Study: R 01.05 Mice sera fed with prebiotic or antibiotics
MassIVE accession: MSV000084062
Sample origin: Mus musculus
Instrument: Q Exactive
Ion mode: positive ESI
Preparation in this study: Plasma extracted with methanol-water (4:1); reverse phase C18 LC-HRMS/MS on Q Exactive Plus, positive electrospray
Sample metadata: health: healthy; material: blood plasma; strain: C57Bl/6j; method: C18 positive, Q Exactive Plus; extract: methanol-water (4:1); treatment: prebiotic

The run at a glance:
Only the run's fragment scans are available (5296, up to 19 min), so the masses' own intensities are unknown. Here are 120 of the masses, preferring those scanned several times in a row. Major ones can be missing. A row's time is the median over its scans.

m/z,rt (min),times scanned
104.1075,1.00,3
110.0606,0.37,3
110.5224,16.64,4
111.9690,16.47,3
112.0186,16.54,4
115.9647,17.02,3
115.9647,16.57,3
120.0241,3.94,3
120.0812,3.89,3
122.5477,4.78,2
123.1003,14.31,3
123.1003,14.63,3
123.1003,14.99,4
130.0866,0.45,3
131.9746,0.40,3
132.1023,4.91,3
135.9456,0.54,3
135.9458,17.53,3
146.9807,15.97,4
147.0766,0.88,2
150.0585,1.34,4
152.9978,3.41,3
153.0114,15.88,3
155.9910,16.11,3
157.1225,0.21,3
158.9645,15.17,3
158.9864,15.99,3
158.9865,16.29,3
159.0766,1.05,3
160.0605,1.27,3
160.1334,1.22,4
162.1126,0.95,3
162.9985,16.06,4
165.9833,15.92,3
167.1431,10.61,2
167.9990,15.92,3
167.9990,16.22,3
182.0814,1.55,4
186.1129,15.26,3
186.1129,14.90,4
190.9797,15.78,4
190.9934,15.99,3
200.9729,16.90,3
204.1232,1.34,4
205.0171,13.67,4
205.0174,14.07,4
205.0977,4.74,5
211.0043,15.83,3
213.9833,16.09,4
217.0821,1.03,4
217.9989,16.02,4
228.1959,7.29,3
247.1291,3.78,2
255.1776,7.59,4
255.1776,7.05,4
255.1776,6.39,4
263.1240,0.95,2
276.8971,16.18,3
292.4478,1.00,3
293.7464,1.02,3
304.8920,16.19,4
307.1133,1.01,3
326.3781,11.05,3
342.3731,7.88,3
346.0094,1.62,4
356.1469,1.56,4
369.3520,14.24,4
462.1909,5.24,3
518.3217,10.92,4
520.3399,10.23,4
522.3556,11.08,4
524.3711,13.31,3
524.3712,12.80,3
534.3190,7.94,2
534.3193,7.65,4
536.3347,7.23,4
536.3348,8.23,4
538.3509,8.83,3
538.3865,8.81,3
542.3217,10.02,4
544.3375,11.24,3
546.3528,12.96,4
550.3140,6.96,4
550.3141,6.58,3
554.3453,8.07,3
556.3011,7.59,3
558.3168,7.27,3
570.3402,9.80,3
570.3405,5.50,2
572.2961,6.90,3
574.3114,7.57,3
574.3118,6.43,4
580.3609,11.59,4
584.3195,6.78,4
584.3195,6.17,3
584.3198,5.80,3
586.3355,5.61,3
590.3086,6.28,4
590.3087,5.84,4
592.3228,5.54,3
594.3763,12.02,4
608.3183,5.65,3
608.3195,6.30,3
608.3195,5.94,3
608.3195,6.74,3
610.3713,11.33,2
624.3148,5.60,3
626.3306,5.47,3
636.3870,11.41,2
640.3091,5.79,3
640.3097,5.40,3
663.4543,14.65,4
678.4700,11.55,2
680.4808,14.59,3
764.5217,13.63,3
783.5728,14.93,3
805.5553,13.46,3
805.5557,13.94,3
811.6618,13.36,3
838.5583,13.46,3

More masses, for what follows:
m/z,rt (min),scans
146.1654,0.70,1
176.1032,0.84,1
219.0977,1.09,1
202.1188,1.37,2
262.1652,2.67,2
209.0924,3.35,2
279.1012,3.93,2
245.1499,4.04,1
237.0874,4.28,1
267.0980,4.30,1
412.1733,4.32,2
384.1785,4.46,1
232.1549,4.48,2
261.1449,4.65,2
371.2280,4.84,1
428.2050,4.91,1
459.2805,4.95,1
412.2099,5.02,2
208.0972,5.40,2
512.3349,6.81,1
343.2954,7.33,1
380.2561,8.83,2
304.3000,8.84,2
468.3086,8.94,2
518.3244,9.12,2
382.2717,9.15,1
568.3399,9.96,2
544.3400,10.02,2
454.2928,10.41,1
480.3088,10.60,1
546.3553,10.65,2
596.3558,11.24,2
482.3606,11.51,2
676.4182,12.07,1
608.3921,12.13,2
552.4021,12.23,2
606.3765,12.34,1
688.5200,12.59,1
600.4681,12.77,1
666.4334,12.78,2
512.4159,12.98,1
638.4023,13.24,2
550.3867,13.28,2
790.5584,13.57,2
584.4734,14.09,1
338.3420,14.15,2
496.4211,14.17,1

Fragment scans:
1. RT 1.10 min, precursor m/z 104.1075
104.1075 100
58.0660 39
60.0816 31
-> C5H14NO, seen as [M]+; assigned to Choline, C[N+](C)(C)CCO. Class: Organonitrogen compounds.
Ranked candidates for C5H14NO [M]+:
  Choline, C[N+](C)(C)CCO, p=93%
  something else, p=7%
Peak formulas, by exact mass:
  58.0660 = C3H8N+ dimethyliminium
  60.0816 = C3H10N+ protonated trimethylamine
  104.1075 = precursor

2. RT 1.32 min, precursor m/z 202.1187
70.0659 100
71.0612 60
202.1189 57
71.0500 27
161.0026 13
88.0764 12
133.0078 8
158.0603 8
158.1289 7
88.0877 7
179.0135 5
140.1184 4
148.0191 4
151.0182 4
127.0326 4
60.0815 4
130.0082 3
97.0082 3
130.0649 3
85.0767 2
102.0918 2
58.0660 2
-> Level 3: C8H15N3O3 | [M+H]+ | 2-Oxo-5-(3,3-dimethylguanidine-1-yl)pentanoic acid or isomer | CN(C)C(=N)NCCCC(=O)C(=O)O.
Peak formulas, by exact mass:
  70.0659 = C4H8N+ (C4H8N2O3 lost)
  71.0612 = C3H7N2+ (C5H9NO3 lost)
  88.0877 = C3H10N3+ (C5H6O3 lost)
  140.1184 = C7H14N3+ (CH2O3 lost)
  158.1289 = C7H16N3O+ (CO2 lost)
  202.1189 = precursor

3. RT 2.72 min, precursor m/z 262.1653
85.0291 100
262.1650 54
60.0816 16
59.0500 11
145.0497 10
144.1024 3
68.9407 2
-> Fragments are those of a acylcarnitine. Mass fits CAR 5:0;O, C12H23NO5, as [M+H]+.
Peak formulas, by exact mass:
  59.0500 = C3H7O+
  60.0816 = C3H10N+
  85.0291 = C4H5O2+ (C8H19NO3 lost)
  145.0497 = C6H9O4+ (C6H15NO lost)
  262.1650 = precursor

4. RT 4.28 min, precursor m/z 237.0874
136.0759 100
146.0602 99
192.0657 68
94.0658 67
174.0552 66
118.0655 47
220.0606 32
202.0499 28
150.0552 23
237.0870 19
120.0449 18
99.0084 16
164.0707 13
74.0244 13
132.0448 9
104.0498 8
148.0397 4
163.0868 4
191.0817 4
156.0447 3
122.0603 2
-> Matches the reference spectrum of Formylkynurenine. Formula C11H12N2O4, ion [M+H]+, structure OC(=O)C(N)CC(=O)c1ccccc1NC=O. Stereochemistry is not determined. (Organooxygen compounds).
Peak formulas, by exact mass:
  74.0244 = C2H4NO2+ (C9H9NO2 lost)
  94.0658 = C6H8N+ (C5H5NO4 lost)
  99.0084 = C4H3O3+ (C7H10N2O lost)
  104.0498 = C7H6N+ (C4H7NO4 lost)
  118.0655 = C8H8N+ (C3H5NO4 lost)
  120.0449 = C7H6NO+ (C4H7NO3 lost)
  122.0603 = C7H8NO+ (C4H5NO3 lost)
  132.0448 = C8H6NO+ (C3H7NO3 lost)
  136.0759 = C8H10NO+ (C3H3NO3 lost)
  146.0602 = C9H8NO+ (C2H5NO3 lost)
  148.0397 = C8H6NO2+ (C3H7NO2 lost)
  150.0552 = C8H8NO2+ (C3H5NO2 lost)
  156.0447 = C10H6NO+
  163.0868 = C9H11N2O+ (C2H2O3 lost)
  164.0707 = C9H10NO2+ (C2H3NO2 lost)
  174.0552 = C10H8NO2+ (CH5NO2 lost)
  191.0817 = C10H11N2O2+ (CH2O2 lost)
  192.0657 = C10H10NO3+ (CH3NO lost)
  202.0499 = C11H8NO3+ (H2O + NH3 lost)
  220.0606 = C11H10NO4+ (NH3 lost)
  237.0870 = precursor

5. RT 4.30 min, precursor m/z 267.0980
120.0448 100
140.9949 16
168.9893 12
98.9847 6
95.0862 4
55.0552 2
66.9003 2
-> [M+H]+ of C12H14N2O5, probably Aminobenzoyl-glutamate, Nc1ccc(C(=O)NC(CCC(=O)O)C(=O)O)cc1.
Ranked candidates for C12H14N2O5 [M+H]+:
  Aminobenzoyl-glutamate, Nc1ccc(C(=O)NC(CCC(=O)O)C(=O)O)cc1, p=71%
  something else, p=29%
Peak formulas, by exact mass:
  120.0448 = C7H6NO+ (C5H9NO4 lost)

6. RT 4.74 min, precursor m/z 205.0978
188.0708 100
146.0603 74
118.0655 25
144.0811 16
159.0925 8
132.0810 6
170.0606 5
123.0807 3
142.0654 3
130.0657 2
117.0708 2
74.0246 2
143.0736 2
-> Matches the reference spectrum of Tryptophan. Formula C11H12N2O2, ion [M+H]+, structure NC(Cc1c[nH]c2ccccc12)C(=O)O. Could also be O=C(O)CNCc1c[nH]c2ccccc12. Belongs to Indoles and derivatives.
Peak formulas, by exact mass:
  74.0246 = C2H4NO2+ (C9H9N lost)
  118.0655 = C8H8N+ (C3H5NO2 lost)
  130.0657 = C9H8N+ (C2H5NO2 lost)
  132.0810 = C9H10N+ (C2H3NO2 lost)
  142.0654 = C10H8N+ (CH5NO2 lost)
  144.0811 = C10H10N+ (CH3NO2 lost)
  146.0603 = C9H8NO+ (C2H5NO lost)
  159.0925 = C10H11N2+ (CH2O2 lost)
  170.0606 = C11H8NO+ (H2O + NH3 lost)
  188.0708 = C11H10NO2+ (NH3 lost)

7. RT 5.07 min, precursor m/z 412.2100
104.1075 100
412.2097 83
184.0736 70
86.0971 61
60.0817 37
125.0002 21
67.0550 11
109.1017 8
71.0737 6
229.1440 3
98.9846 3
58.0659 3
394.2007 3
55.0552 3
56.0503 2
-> Tentatively the lipid LPC 9:1;O (C17H34NO8P, [M+H]+).
Peak formulas, by exact mass:
  60.0817 = C3H10N+
  67.0550 = C5H7+
  86.0971 = C5H12N+
  104.1075 = C5H14NO+
  109.1017 = C8H13+
  125.0002 = C2H6O4P+
  184.0736 = C5H15NO4P+
  412.2097 = precursor

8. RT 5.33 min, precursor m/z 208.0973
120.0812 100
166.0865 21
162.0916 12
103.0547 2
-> [M+H]+, C11H13NO3, C(C)(=O)NC(Cc1ccccc1)C(=O)O, N-acetylphenylalanine [level 2]. Belongs to Carboxylic acids and derivatives.
Peak formulas, by exact mass:
  103.0547 = C8H7+ (C3H7NO3 lost)
  120.0812 = C8H10N+ phenylalanine immonium
  162.0916 = C10H12NO+ (CH2O2 lost)
  166.0865 = C9H12NO2+ (C2H2O lost)

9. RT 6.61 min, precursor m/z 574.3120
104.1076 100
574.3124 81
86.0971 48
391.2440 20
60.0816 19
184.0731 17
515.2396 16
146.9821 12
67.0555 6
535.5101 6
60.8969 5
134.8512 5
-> Tentatively the lipid LPC 18:2;O2 (C26H50NO9P, [M+Na]+).
Peak formulas, by exact mass:
  60.0816 = C3H10N+
  67.0555 = C5H7+
  86.0971 = C5H12N+
  104.1076 = C5H14NO+
  146.9821 = C2H5NaO4P+
  515.2396 = C23H41NaO9P+ (C3H9N lost)
  574.3124 = precursor

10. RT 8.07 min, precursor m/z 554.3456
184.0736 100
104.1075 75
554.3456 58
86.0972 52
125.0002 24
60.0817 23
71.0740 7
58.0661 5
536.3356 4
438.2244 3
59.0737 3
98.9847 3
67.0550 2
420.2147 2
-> Tentatively the lipid PC 18:0;O (C26H52NO9P, [M+H]+).
Peak formulas, by exact mass:
  58.0661 = C3H8N+
  60.0817 = C3H10N+
  86.0972 = C5H12N+
  104.1075 = C5H14NO+
  125.0002 = C2H6O4P+
  184.0736 = C5H15NO4P+
  554.3456 = precursor

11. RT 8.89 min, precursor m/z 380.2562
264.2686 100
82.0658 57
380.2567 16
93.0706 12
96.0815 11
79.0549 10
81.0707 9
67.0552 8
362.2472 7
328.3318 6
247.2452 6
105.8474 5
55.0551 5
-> C18H38NO5P, seen as [M+H]+: SPBP 18:1;O2. Only the carbons, unsaturation and extra oxygens of the chain are known. (sphingoid base phosphate).
Peak formulas, by exact mass:
  67.0552 = C5H7+
  79.0549 = C6H7+
  81.0707 = C6H9+
  82.0658 = C5H8N+
  93.0706 = C7H9+
  96.0815 = C6H10N+
  380.2567 = precursor

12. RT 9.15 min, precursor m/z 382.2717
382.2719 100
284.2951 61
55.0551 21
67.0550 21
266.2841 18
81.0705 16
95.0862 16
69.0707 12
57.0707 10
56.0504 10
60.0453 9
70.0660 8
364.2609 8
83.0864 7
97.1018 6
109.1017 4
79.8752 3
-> Likely the lipid SPBP 18:0;O2 (C18H40NO5P, [M+H]+).
Peak formulas, by exact mass:
  55.0551 = C4H7+
  56.0504 = C3H6N+
  57.0707 = C4H9+
  60.0453 = C2H6NO+
  67.0550 = C5H7+
  69.0707 = C5H9+
  70.0660 = C4H8N+
  81.0705 = C6H9+
  83.0864 = C6H11+
  95.0862 = C7H11+
  97.1018 = C7H13+
  109.1017 = C8H13+
  284.2951 = C18H38NO+ (H3PO4 lost)
  382.2719 = precursor

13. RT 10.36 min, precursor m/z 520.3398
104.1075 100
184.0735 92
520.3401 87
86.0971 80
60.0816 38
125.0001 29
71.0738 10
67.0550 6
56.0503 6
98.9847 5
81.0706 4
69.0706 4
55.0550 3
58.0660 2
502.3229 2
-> Level 3: LPC 18:2 | C26H50NO7P | [M+H]+. The chain is known only by its carbons and double bonds.
Peak formulas, by exact mass:
  56.0503 = C3H6N+
  60.0816 = C3H10N+
  67.0550 = C5H7+
  81.0706 = C6H9+
  86.0971 = C5H12N+
  98.9847 = H4O4P+
  104.1075 = C5H14NO+
  125.0001 = C2H6O4P+
  184.0735 = C5H15NO4P+
  520.3401 = precursor

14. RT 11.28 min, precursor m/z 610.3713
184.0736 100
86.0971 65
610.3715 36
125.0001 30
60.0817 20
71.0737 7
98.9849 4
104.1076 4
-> Tentatively the lipid PC 21:1;O2 (C29H56NO10P, [M+H]+).
Peak formulas, by exact mass:
  60.0817 = C3H10N+
  86.0971 = C5H12N+
  98.9849 = H4O4P+
  104.1076 = C5H14NO+
  125.0001 = C2H6O4P+
  184.0736 = C5H15NO4P+
  610.3715 = precursor

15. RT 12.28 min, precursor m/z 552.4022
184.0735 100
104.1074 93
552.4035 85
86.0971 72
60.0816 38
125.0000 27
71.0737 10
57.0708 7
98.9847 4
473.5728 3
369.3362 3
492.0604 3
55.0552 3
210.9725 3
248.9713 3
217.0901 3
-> lysophosphatidylcholine; LPC 20:0; C28H58NO7P; [M+H]+.
Peak formulas, by exact mass:
  57.0708 = C4H9+
  60.0816 = C3H10N+
  86.0971 = C5H12N+
  104.1074 = C5H14NO+
  125.0000 = C2H6O4P+
  184.0735 = C5H15NO4P+
  552.4035 = precursor

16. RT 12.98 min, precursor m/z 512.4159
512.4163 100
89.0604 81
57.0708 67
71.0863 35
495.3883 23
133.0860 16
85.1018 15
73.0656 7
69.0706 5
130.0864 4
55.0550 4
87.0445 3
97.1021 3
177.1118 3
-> [M+NH4]+ of C26H54O8; a weak lead is Dodecylheptaglycol, CCCCCCCCCCCCOCCOCCOCCOCCOCCOCCOCCO or something close to it. Class: Organooxygen compounds.
Peak formulas, by exact mass:
  55.0550 = C4H7+
  57.0708 = C4H9+
  69.0706 = C5H9+
  71.0863 = C5H11+
  73.0656 = C4H9O+
  85.1018 = C6H13+
  89.0604 = C4H9O2+
  133.0860 = C6H13O3+
  512.4163 = precursor

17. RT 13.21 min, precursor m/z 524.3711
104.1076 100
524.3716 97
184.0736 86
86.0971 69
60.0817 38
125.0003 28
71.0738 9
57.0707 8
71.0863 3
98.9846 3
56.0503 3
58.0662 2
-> lysophosphatidylcholine; LPC 18:0; C26H54NO7P; [M+H]+.
Peak formulas, by exact mass:
  57.0707 = C4H9+
  60.0817 = C3H10N+
  86.0971 = C5H12N+
  104.1076 = C5H14NO+
  125.0003 = C2H6O4P+
  184.0736 = C5H15NO4P+
  524.3716 = precursor

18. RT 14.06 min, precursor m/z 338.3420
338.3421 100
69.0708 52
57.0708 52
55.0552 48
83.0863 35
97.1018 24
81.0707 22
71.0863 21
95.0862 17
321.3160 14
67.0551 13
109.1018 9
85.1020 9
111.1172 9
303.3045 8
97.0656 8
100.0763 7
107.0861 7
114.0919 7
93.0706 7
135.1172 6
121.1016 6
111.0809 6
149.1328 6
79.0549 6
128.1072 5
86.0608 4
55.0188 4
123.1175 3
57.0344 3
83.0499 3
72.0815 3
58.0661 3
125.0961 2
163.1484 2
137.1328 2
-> [M+H]+ of FA 22:1 amide, C22H43NO; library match, given at the level the spectrum supports. Belongs to fatty acid amide.
Peak formulas, by exact mass:
  55.0552 = C4H7+
  57.0708 = C4H9+
  67.0551 = C5H7+
  69.0708 = C5H9+
  71.0863 = C5H11+
  79.0549 = C6H7+
  81.0707 = C6H9+
  83.0863 = C6H11+
  85.1020 = C6H13+
  86.0608 = C4H8NO+
  93.0706 = C7H9+
  95.0862 = C7H11+
  97.0656 = C6H9O+
  97.1018 = C7H13+
  100.0763 = C5H10NO+
  107.0861 = C8H11+
  109.1018 = C8H13+
  111.0809 = C7H11O+
  111.1172 = C8H15+
  114.0919 = C6H12NO+
  121.1016 = C9H13+
  123.1175 = C9H15+
  125.0961 = C8H13O+
  128.1072 = C7H14NO+
  135.1172 = C10H15+
  137.1328 = C10H17+
  149.1328 = C11H17+
  163.1484 = C12H19+
  321.3160 = C22H41O+ (NH3 lost)
  338.3421 = precursor

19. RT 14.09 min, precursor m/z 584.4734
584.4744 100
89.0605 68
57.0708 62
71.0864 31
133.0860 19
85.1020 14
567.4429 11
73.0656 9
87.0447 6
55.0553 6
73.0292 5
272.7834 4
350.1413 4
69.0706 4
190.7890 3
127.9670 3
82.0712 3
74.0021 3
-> [M+NH4]+ of C30H62O9; a weak lead is CCCCCCCCCCCCCCOCCOCCOCCOCCOCCOCCOCCOCCO or something close to it. Class: Organooxygen compounds.
Peak formulas, by exact mass:
  55.0553 = C4H7+
  57.0708 = C4H9+
  69.0706 = C5H9+
  71.0864 = C5H11+
  73.0292 = C3H5O2+
  73.0656 = C4H9O+
  85.1020 = C6H13+
  87.0447 = C4H7O2+
  89.0605 = C4H9O2+
  133.0860 = C6H13O3+
  584.4744 = precursor

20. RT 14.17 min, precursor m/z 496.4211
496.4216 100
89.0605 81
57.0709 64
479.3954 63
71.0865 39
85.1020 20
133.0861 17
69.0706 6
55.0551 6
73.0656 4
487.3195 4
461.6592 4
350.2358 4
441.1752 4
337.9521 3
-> [M+NH4]+ of C26H54O7; a weak lead is 3,6,9,12,15,18-Hexaoxadotriacontan-1-ol, CCCCCCCCCCCCCCOCCOCCOCCOCCOCCOCCO or something close to it. Class: Organooxygen compounds.
Peak formulas, by exact mass:
  55.0551 = C4H7+
  57.0709 = C4H9+
  69.0706 = C5H9+
  71.0865 = C5H11+
  73.0656 = C4H9O+
  85.1020 = C6H13+
  479.3954 = C26H55O7+ (NH3 lost)
  496.4216 = precursor

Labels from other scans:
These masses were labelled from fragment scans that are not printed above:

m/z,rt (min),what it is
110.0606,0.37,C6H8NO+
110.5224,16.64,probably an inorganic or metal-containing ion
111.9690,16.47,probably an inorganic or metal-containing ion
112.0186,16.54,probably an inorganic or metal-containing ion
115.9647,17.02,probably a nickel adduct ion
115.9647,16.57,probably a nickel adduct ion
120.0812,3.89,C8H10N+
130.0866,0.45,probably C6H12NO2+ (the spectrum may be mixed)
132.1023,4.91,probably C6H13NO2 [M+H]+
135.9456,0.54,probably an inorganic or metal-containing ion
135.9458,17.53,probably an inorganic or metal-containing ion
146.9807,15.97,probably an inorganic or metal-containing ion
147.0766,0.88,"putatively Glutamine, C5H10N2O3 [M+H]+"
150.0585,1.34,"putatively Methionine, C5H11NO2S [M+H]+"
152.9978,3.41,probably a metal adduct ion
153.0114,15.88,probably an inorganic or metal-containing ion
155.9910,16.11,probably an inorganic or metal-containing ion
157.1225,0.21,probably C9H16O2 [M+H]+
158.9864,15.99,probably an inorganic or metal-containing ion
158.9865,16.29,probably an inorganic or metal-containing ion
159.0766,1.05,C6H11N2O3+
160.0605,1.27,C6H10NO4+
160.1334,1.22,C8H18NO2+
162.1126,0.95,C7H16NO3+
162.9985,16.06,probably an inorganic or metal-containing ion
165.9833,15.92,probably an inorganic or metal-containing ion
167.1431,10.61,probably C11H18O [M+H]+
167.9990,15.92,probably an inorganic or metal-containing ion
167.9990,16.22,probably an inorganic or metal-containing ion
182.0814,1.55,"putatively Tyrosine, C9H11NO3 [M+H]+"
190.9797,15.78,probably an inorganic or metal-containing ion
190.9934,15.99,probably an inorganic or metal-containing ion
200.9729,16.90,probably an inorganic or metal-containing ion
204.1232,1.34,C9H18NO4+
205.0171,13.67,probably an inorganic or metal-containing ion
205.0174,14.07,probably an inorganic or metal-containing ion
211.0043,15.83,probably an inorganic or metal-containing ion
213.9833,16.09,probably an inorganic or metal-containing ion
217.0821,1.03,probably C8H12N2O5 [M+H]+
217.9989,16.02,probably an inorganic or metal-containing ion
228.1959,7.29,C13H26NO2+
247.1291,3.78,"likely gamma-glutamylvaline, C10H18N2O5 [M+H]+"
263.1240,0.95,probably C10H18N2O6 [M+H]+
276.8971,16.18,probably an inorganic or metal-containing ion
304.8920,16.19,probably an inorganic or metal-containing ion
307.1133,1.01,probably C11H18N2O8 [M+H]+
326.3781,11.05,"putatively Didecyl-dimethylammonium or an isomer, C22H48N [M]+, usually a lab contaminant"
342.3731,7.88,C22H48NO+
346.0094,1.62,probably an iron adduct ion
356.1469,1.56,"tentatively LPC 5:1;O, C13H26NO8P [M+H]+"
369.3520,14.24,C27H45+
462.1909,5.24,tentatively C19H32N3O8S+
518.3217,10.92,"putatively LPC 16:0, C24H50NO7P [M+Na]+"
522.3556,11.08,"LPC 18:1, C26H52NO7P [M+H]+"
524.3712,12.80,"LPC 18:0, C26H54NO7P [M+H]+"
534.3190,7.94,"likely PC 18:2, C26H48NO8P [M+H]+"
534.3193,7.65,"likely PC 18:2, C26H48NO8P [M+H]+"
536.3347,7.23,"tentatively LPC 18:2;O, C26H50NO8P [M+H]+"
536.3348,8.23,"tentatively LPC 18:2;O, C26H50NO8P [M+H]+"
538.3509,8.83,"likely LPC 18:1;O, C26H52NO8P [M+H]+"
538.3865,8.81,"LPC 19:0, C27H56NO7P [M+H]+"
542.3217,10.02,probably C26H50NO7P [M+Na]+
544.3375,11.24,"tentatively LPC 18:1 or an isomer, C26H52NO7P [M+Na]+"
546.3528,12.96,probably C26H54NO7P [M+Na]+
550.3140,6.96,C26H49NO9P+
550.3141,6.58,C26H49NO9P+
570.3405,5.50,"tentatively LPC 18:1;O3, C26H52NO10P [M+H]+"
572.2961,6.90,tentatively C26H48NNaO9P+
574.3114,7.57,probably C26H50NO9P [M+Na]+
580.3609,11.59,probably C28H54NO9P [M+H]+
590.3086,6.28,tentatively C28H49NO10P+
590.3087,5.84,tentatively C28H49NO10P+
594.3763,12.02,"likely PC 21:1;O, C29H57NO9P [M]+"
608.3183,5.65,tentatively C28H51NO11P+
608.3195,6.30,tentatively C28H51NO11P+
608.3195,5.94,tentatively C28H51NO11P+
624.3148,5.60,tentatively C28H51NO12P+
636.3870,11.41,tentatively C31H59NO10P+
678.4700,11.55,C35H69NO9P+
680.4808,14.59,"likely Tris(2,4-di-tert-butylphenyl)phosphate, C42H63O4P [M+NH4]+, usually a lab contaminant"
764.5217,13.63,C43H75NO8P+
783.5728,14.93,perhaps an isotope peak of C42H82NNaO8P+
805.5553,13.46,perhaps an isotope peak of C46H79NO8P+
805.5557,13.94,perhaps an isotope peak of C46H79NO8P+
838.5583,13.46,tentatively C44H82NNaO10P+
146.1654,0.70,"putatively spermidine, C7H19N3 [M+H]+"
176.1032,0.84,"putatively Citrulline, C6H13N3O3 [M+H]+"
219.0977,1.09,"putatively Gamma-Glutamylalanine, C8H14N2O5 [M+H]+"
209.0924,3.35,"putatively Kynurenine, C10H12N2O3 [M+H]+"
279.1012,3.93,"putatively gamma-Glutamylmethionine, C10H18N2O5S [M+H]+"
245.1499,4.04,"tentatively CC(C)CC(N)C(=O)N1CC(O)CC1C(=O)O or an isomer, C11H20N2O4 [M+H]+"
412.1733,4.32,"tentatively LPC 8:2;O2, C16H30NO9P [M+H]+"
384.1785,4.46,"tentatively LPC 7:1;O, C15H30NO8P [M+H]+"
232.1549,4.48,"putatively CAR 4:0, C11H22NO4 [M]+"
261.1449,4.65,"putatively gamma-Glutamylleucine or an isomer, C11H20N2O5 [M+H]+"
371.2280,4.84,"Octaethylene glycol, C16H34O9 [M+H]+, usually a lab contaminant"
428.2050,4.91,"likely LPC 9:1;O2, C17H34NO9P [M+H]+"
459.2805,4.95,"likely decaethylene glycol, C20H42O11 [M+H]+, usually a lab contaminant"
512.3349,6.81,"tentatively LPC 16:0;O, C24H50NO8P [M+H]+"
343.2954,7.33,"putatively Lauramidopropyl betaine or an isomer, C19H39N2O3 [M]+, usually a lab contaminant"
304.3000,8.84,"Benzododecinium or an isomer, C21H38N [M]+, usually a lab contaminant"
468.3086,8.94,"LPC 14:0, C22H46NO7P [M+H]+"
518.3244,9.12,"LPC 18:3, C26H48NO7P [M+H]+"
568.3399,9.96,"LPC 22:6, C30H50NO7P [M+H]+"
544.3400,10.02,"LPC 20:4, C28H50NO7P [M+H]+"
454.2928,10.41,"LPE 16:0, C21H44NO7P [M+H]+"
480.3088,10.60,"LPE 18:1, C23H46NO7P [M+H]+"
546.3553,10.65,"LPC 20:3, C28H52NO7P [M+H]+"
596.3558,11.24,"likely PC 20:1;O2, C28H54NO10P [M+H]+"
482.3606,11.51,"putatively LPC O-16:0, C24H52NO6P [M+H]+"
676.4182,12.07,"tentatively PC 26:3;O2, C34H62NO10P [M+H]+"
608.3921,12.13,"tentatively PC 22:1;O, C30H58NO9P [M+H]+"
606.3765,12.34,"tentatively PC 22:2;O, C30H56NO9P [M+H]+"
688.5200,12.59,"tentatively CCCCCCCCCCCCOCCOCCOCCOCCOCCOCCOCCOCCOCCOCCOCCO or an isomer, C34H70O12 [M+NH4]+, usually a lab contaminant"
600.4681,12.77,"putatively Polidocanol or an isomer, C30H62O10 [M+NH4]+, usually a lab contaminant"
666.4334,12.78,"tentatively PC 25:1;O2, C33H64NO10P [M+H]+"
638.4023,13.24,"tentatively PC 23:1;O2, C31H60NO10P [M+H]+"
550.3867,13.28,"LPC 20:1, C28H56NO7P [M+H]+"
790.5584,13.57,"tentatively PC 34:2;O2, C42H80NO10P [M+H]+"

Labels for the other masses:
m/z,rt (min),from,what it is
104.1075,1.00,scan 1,"Choline, C5H14NO [M]+"
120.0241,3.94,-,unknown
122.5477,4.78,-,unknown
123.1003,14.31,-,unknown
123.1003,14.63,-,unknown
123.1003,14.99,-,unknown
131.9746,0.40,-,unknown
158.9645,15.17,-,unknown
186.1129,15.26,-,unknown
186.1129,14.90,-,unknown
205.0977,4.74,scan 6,"putatively Tryptophan or an isomer, C11H12N2O2 [M+H]+"
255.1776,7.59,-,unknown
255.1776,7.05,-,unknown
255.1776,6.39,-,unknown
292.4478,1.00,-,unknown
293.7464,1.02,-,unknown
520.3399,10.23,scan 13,"LPC 18:2, C26H50NO7P [M+H]+"
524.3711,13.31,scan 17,"LPC 18:0, C26H54NO7P [M+H]+"
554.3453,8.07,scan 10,"tentatively PC 18:0;O, C26H52NO9P [M+H]+"
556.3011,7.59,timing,probably [M+Na]+ of the molecule that gives 534.3193 (likely PC 18:2)
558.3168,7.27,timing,probably [M+Na]+ of the molecule that gives 536.3347 (tentatively LPC 18:2;O)
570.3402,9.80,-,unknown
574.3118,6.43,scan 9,"tentatively LPC 18:2;O2, C26H50NO9P [M+Na]+"
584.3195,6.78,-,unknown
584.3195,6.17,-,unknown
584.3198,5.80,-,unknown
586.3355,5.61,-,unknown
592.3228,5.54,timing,probably [M+Na]+ of the molecule that gives 570.3405 (tentatively LPC 18:1;O3)
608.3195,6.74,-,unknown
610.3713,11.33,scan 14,"tentatively PC 21:1;O2, C29H56NO10P [M+H]+"
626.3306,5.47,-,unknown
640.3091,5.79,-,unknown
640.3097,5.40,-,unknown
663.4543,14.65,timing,"probably [M+H]+ of the molecule that gives 680.4808 (likely Tris(2,4-di-tert-butylphenyl)phosphate), usually a lab contaminant"
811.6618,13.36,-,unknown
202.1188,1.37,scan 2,"tentatively 2-Oxo-5-(3,3-dimethylguanidine-1-yl)pentanoic acid or an isomer, C8H15N3O3 [M+H]+"
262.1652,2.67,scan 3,"CAR 5:0;O, C12H23NO5 [M+H]+"
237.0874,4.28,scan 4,"putatively Formylkynurenine, C11H12N2O4 [M+H]+"
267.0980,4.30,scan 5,"likely Aminobenzoyl-glutamate, C12H14N2O5 [M+H]+"
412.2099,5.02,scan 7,"tentatively LPC 9:1;O, C17H34NO8P [M+H]+"
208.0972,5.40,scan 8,"putatively N-acetylphenylalanine, C11H13NO3 [M+H]+"
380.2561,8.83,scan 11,"putatively SPBP 18:1;O2, C18H38NO5P [M+H]+"
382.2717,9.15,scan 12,"likely SPBP 18:0;O2, C18H40NO5P [M+H]+"
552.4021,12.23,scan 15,"LPC 20:0, C28H58NO7P [M+H]+"
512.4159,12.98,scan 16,"tentatively Dodecylheptaglycol or an isomer, C26H54O8 [M+NH4]+, usually a lab contaminant"
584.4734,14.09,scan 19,"tentatively CCCCCCCCCCCCCCOCCOCCOCCOCCOCCOCCOCCOCCO or an isomer, C30H62O9 [M+NH4]+, usually a lab contaminant"
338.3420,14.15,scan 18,"putatively FA 22:1 amide, C22H43NO [M+H]+, usually a lab contaminant"
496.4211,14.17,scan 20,"tentatively 3,6,9,12,15,18-Hexaoxadotriacontan-1-ol or an isomer, C26H54O7 [M+NH4]+, usually a lab contaminant"

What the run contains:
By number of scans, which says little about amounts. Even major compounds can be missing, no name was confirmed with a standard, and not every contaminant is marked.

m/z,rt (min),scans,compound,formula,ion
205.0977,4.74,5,putatively Tryptophan or an isomer,C11H12N2O2,[M+H]+
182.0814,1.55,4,putatively Tyrosine,C9H11NO3,[M+H]+
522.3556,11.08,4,LPC 18:1,C26H52NO7P,[M+H]+
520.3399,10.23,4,LPC 18:2,C26H50NO7P,[M+H]+
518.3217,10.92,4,putatively LPC 16:0,C24H50NO7P,[M+Na]+
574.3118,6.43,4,tentatively LPC 18:2;O2,C26H50NO9P,[M+Na]+
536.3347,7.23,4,tentatively LPC 18:2;O,C26H50NO8P,[M+H]+
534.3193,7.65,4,likely PC 18:2,C26H48NO8P,[M+H]+
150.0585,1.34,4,putatively Methionine,C5H11NO2S,[M+H]+
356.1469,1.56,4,tentatively LPC 5:1;O,C13H26NO8P,[M+H]+
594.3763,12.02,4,likely PC 21:1;O,C29H57NO9P,[M]+
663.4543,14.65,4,"likely Tris(2,4-di-tert-butylphenyl)phosphate, usually a lab contaminant",C42H63O4P,probably [M+H]+
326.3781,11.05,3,"putatively Didecyl-dimethylammonium or an isomer, usually a lab contaminant",C22H48N,[M]+
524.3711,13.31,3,LPC 18:0,C26H54NO7P,[M+H]+
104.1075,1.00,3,Choline,C5H14NO,[M]+
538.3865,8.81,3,LPC 19:0,C27H56NO7P,[M+H]+
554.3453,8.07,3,tentatively PC 18:0;O,C26H52NO9P,[M+H]+
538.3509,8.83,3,likely LPC 18:1;O,C26H52NO8P,[M+H]+
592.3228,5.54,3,tentatively LPC 18:1;O3,C26H52NO10P,probably [M+Na]+
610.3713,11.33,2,tentatively PC 21:1;O2,C29H56NO10P,[M+H]+
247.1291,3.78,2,likely gamma-glutamylvaline,C10H18N2O5,[M+H]+
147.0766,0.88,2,putatively Glutamine,C5H10N2O3,[M+H]+
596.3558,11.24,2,likely PC 20:1;O2,C28H54NO10P,[M+H]+
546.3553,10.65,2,LPC 20:3,C28H52NO7P,[M+H]+
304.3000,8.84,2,"Benzododecinium or an isomer, usually a lab contaminant",C21H38N,[M]+
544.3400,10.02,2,LPC 20:4,C28H50NO7P,[M+H]+
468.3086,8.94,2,LPC 14:0,C22H46NO7P,[M+H]+
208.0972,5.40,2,putatively N-acetylphenylalanine,C11H13NO3,[M+H]+
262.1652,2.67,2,CAR 5:0;O,C12H23NO5,[M+H]+
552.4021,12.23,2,LPC 20:0,C28H58NO7P,[M+H]+
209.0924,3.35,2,putatively Kynurenine,C10H12N2O3,[M+H]+
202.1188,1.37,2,"tentatively 2-Oxo-5-(3,3-dimethylguanidine-1-yl)pentanoic acid or an isomer",C8H15N3O3,[M+H]+
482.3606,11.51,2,putatively LPC O-16:0,C24H52NO6P,[M+H]+
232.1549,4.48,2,putatively CAR 4:0,C11H22NO4,[M]+
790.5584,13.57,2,tentatively PC 34:2;O2,C42H80NO10P,[M+H]+
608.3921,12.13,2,tentatively PC 22:1;O,C30H58NO9P,[M+H]+
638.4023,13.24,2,tentatively PC 23:1;O2,C31H60NO10P,[M+H]+
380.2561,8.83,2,putatively SPBP 18:1;O2,C18H38NO5P,[M+H]+
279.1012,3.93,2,putatively gamma-Glutamylmethionine,C10H18N2O5S,[M+H]+
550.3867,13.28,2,LPC 20:1,C28H56NO7P,[M+H]+
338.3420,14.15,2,"putatively FA 22:1 amide, usually a lab contaminant",C22H43NO,[M+H]+
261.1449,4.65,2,putatively gamma-Glutamylleucine or an isomer,C11H20N2O5,[M+H]+
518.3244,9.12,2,LPC 18:3,C26H48NO7P,[M+H]+
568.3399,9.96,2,LPC 22:6,C30H50NO7P,[M+H]+
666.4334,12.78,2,tentatively PC 25:1;O2,C33H64NO10P,[M+H]+
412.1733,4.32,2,tentatively LPC 8:2;O2,C16H30NO9P,[M+H]+
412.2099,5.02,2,tentatively LPC 9:1;O,C17H34NO8P,[M+H]+
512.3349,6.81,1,tentatively LPC 16:0;O,C24H50NO8P,[M+H]+
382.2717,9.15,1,likely SPBP 18:0;O2,C18H40NO5P,[M+H]+
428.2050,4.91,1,likely LPC 9:1;O2,C17H34NO9P,[M+H]+
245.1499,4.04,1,tentatively CC(C)CC(N)C(=O)N1CC(O)CC1C(=O)O or an isomer,C11H20N2O4,[M+H]+
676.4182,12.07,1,tentatively PC 26:3;O2,C34H62NO10P,[M+H]+
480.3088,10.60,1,LPE 18:1,C23H46NO7P,[M+H]+
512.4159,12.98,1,"tentatively Dodecylheptaglycol or an isomer, usually a lab contaminant",C26H54O8,[M+NH4]+
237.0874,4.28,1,putatively Formylkynurenine,C11H12N2O4,[M+H]+
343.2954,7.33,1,"putatively Lauramidopropyl betaine or an isomer, usually a lab contaminant",C19H39N2O3,[M]+
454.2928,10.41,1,LPE 16:0,C21H44NO7P,[M+H]+
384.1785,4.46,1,tentatively LPC 7:1;O,C15H30NO8P,[M+H]+
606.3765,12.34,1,tentatively PC 22:2;O,C30H56NO9P,[M+H]+
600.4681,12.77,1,"putatively Polidocanol or an isomer, usually a lab contaminant",C30H62O10,[M+NH4]+
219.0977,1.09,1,putatively Gamma-Glutamylalanine,C8H14N2O5,[M+H]+
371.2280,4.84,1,"Octaethylene glycol, usually a lab contaminant",C16H34O9,[M+H]+
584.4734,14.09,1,"tentatively CCCCCCCCCCCCCCOCCOCCOCCOCCOCCOCCOCCOCCO or an isomer, usually a lab contaminant",C30H62O9,[M+NH4]+
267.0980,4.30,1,likely Aminobenzoyl-glutamate,C12H14N2O5,[M+H]+
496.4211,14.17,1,"tentatively 3,6,9,12,15,18-Hexaoxadotriacontan-1-ol or an isomer, usually a lab contaminant",C26H54O7,[M+NH4]+
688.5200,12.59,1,"tentatively CCCCCCCCCCCCOCCOCCOCCOCCOCCOCCOCCOCCOCCOCCOCCO or an isomer, usually a lab contaminant",C34H70O12,[M+NH4]+
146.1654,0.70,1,putatively spermidine,C7H19N3,[M+H]+
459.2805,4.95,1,"likely decaethylene glycol, usually a lab contaminant",C20H42O11,[M+H]+
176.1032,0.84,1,putatively Citrulline,C6H13N3O3,[M+H]+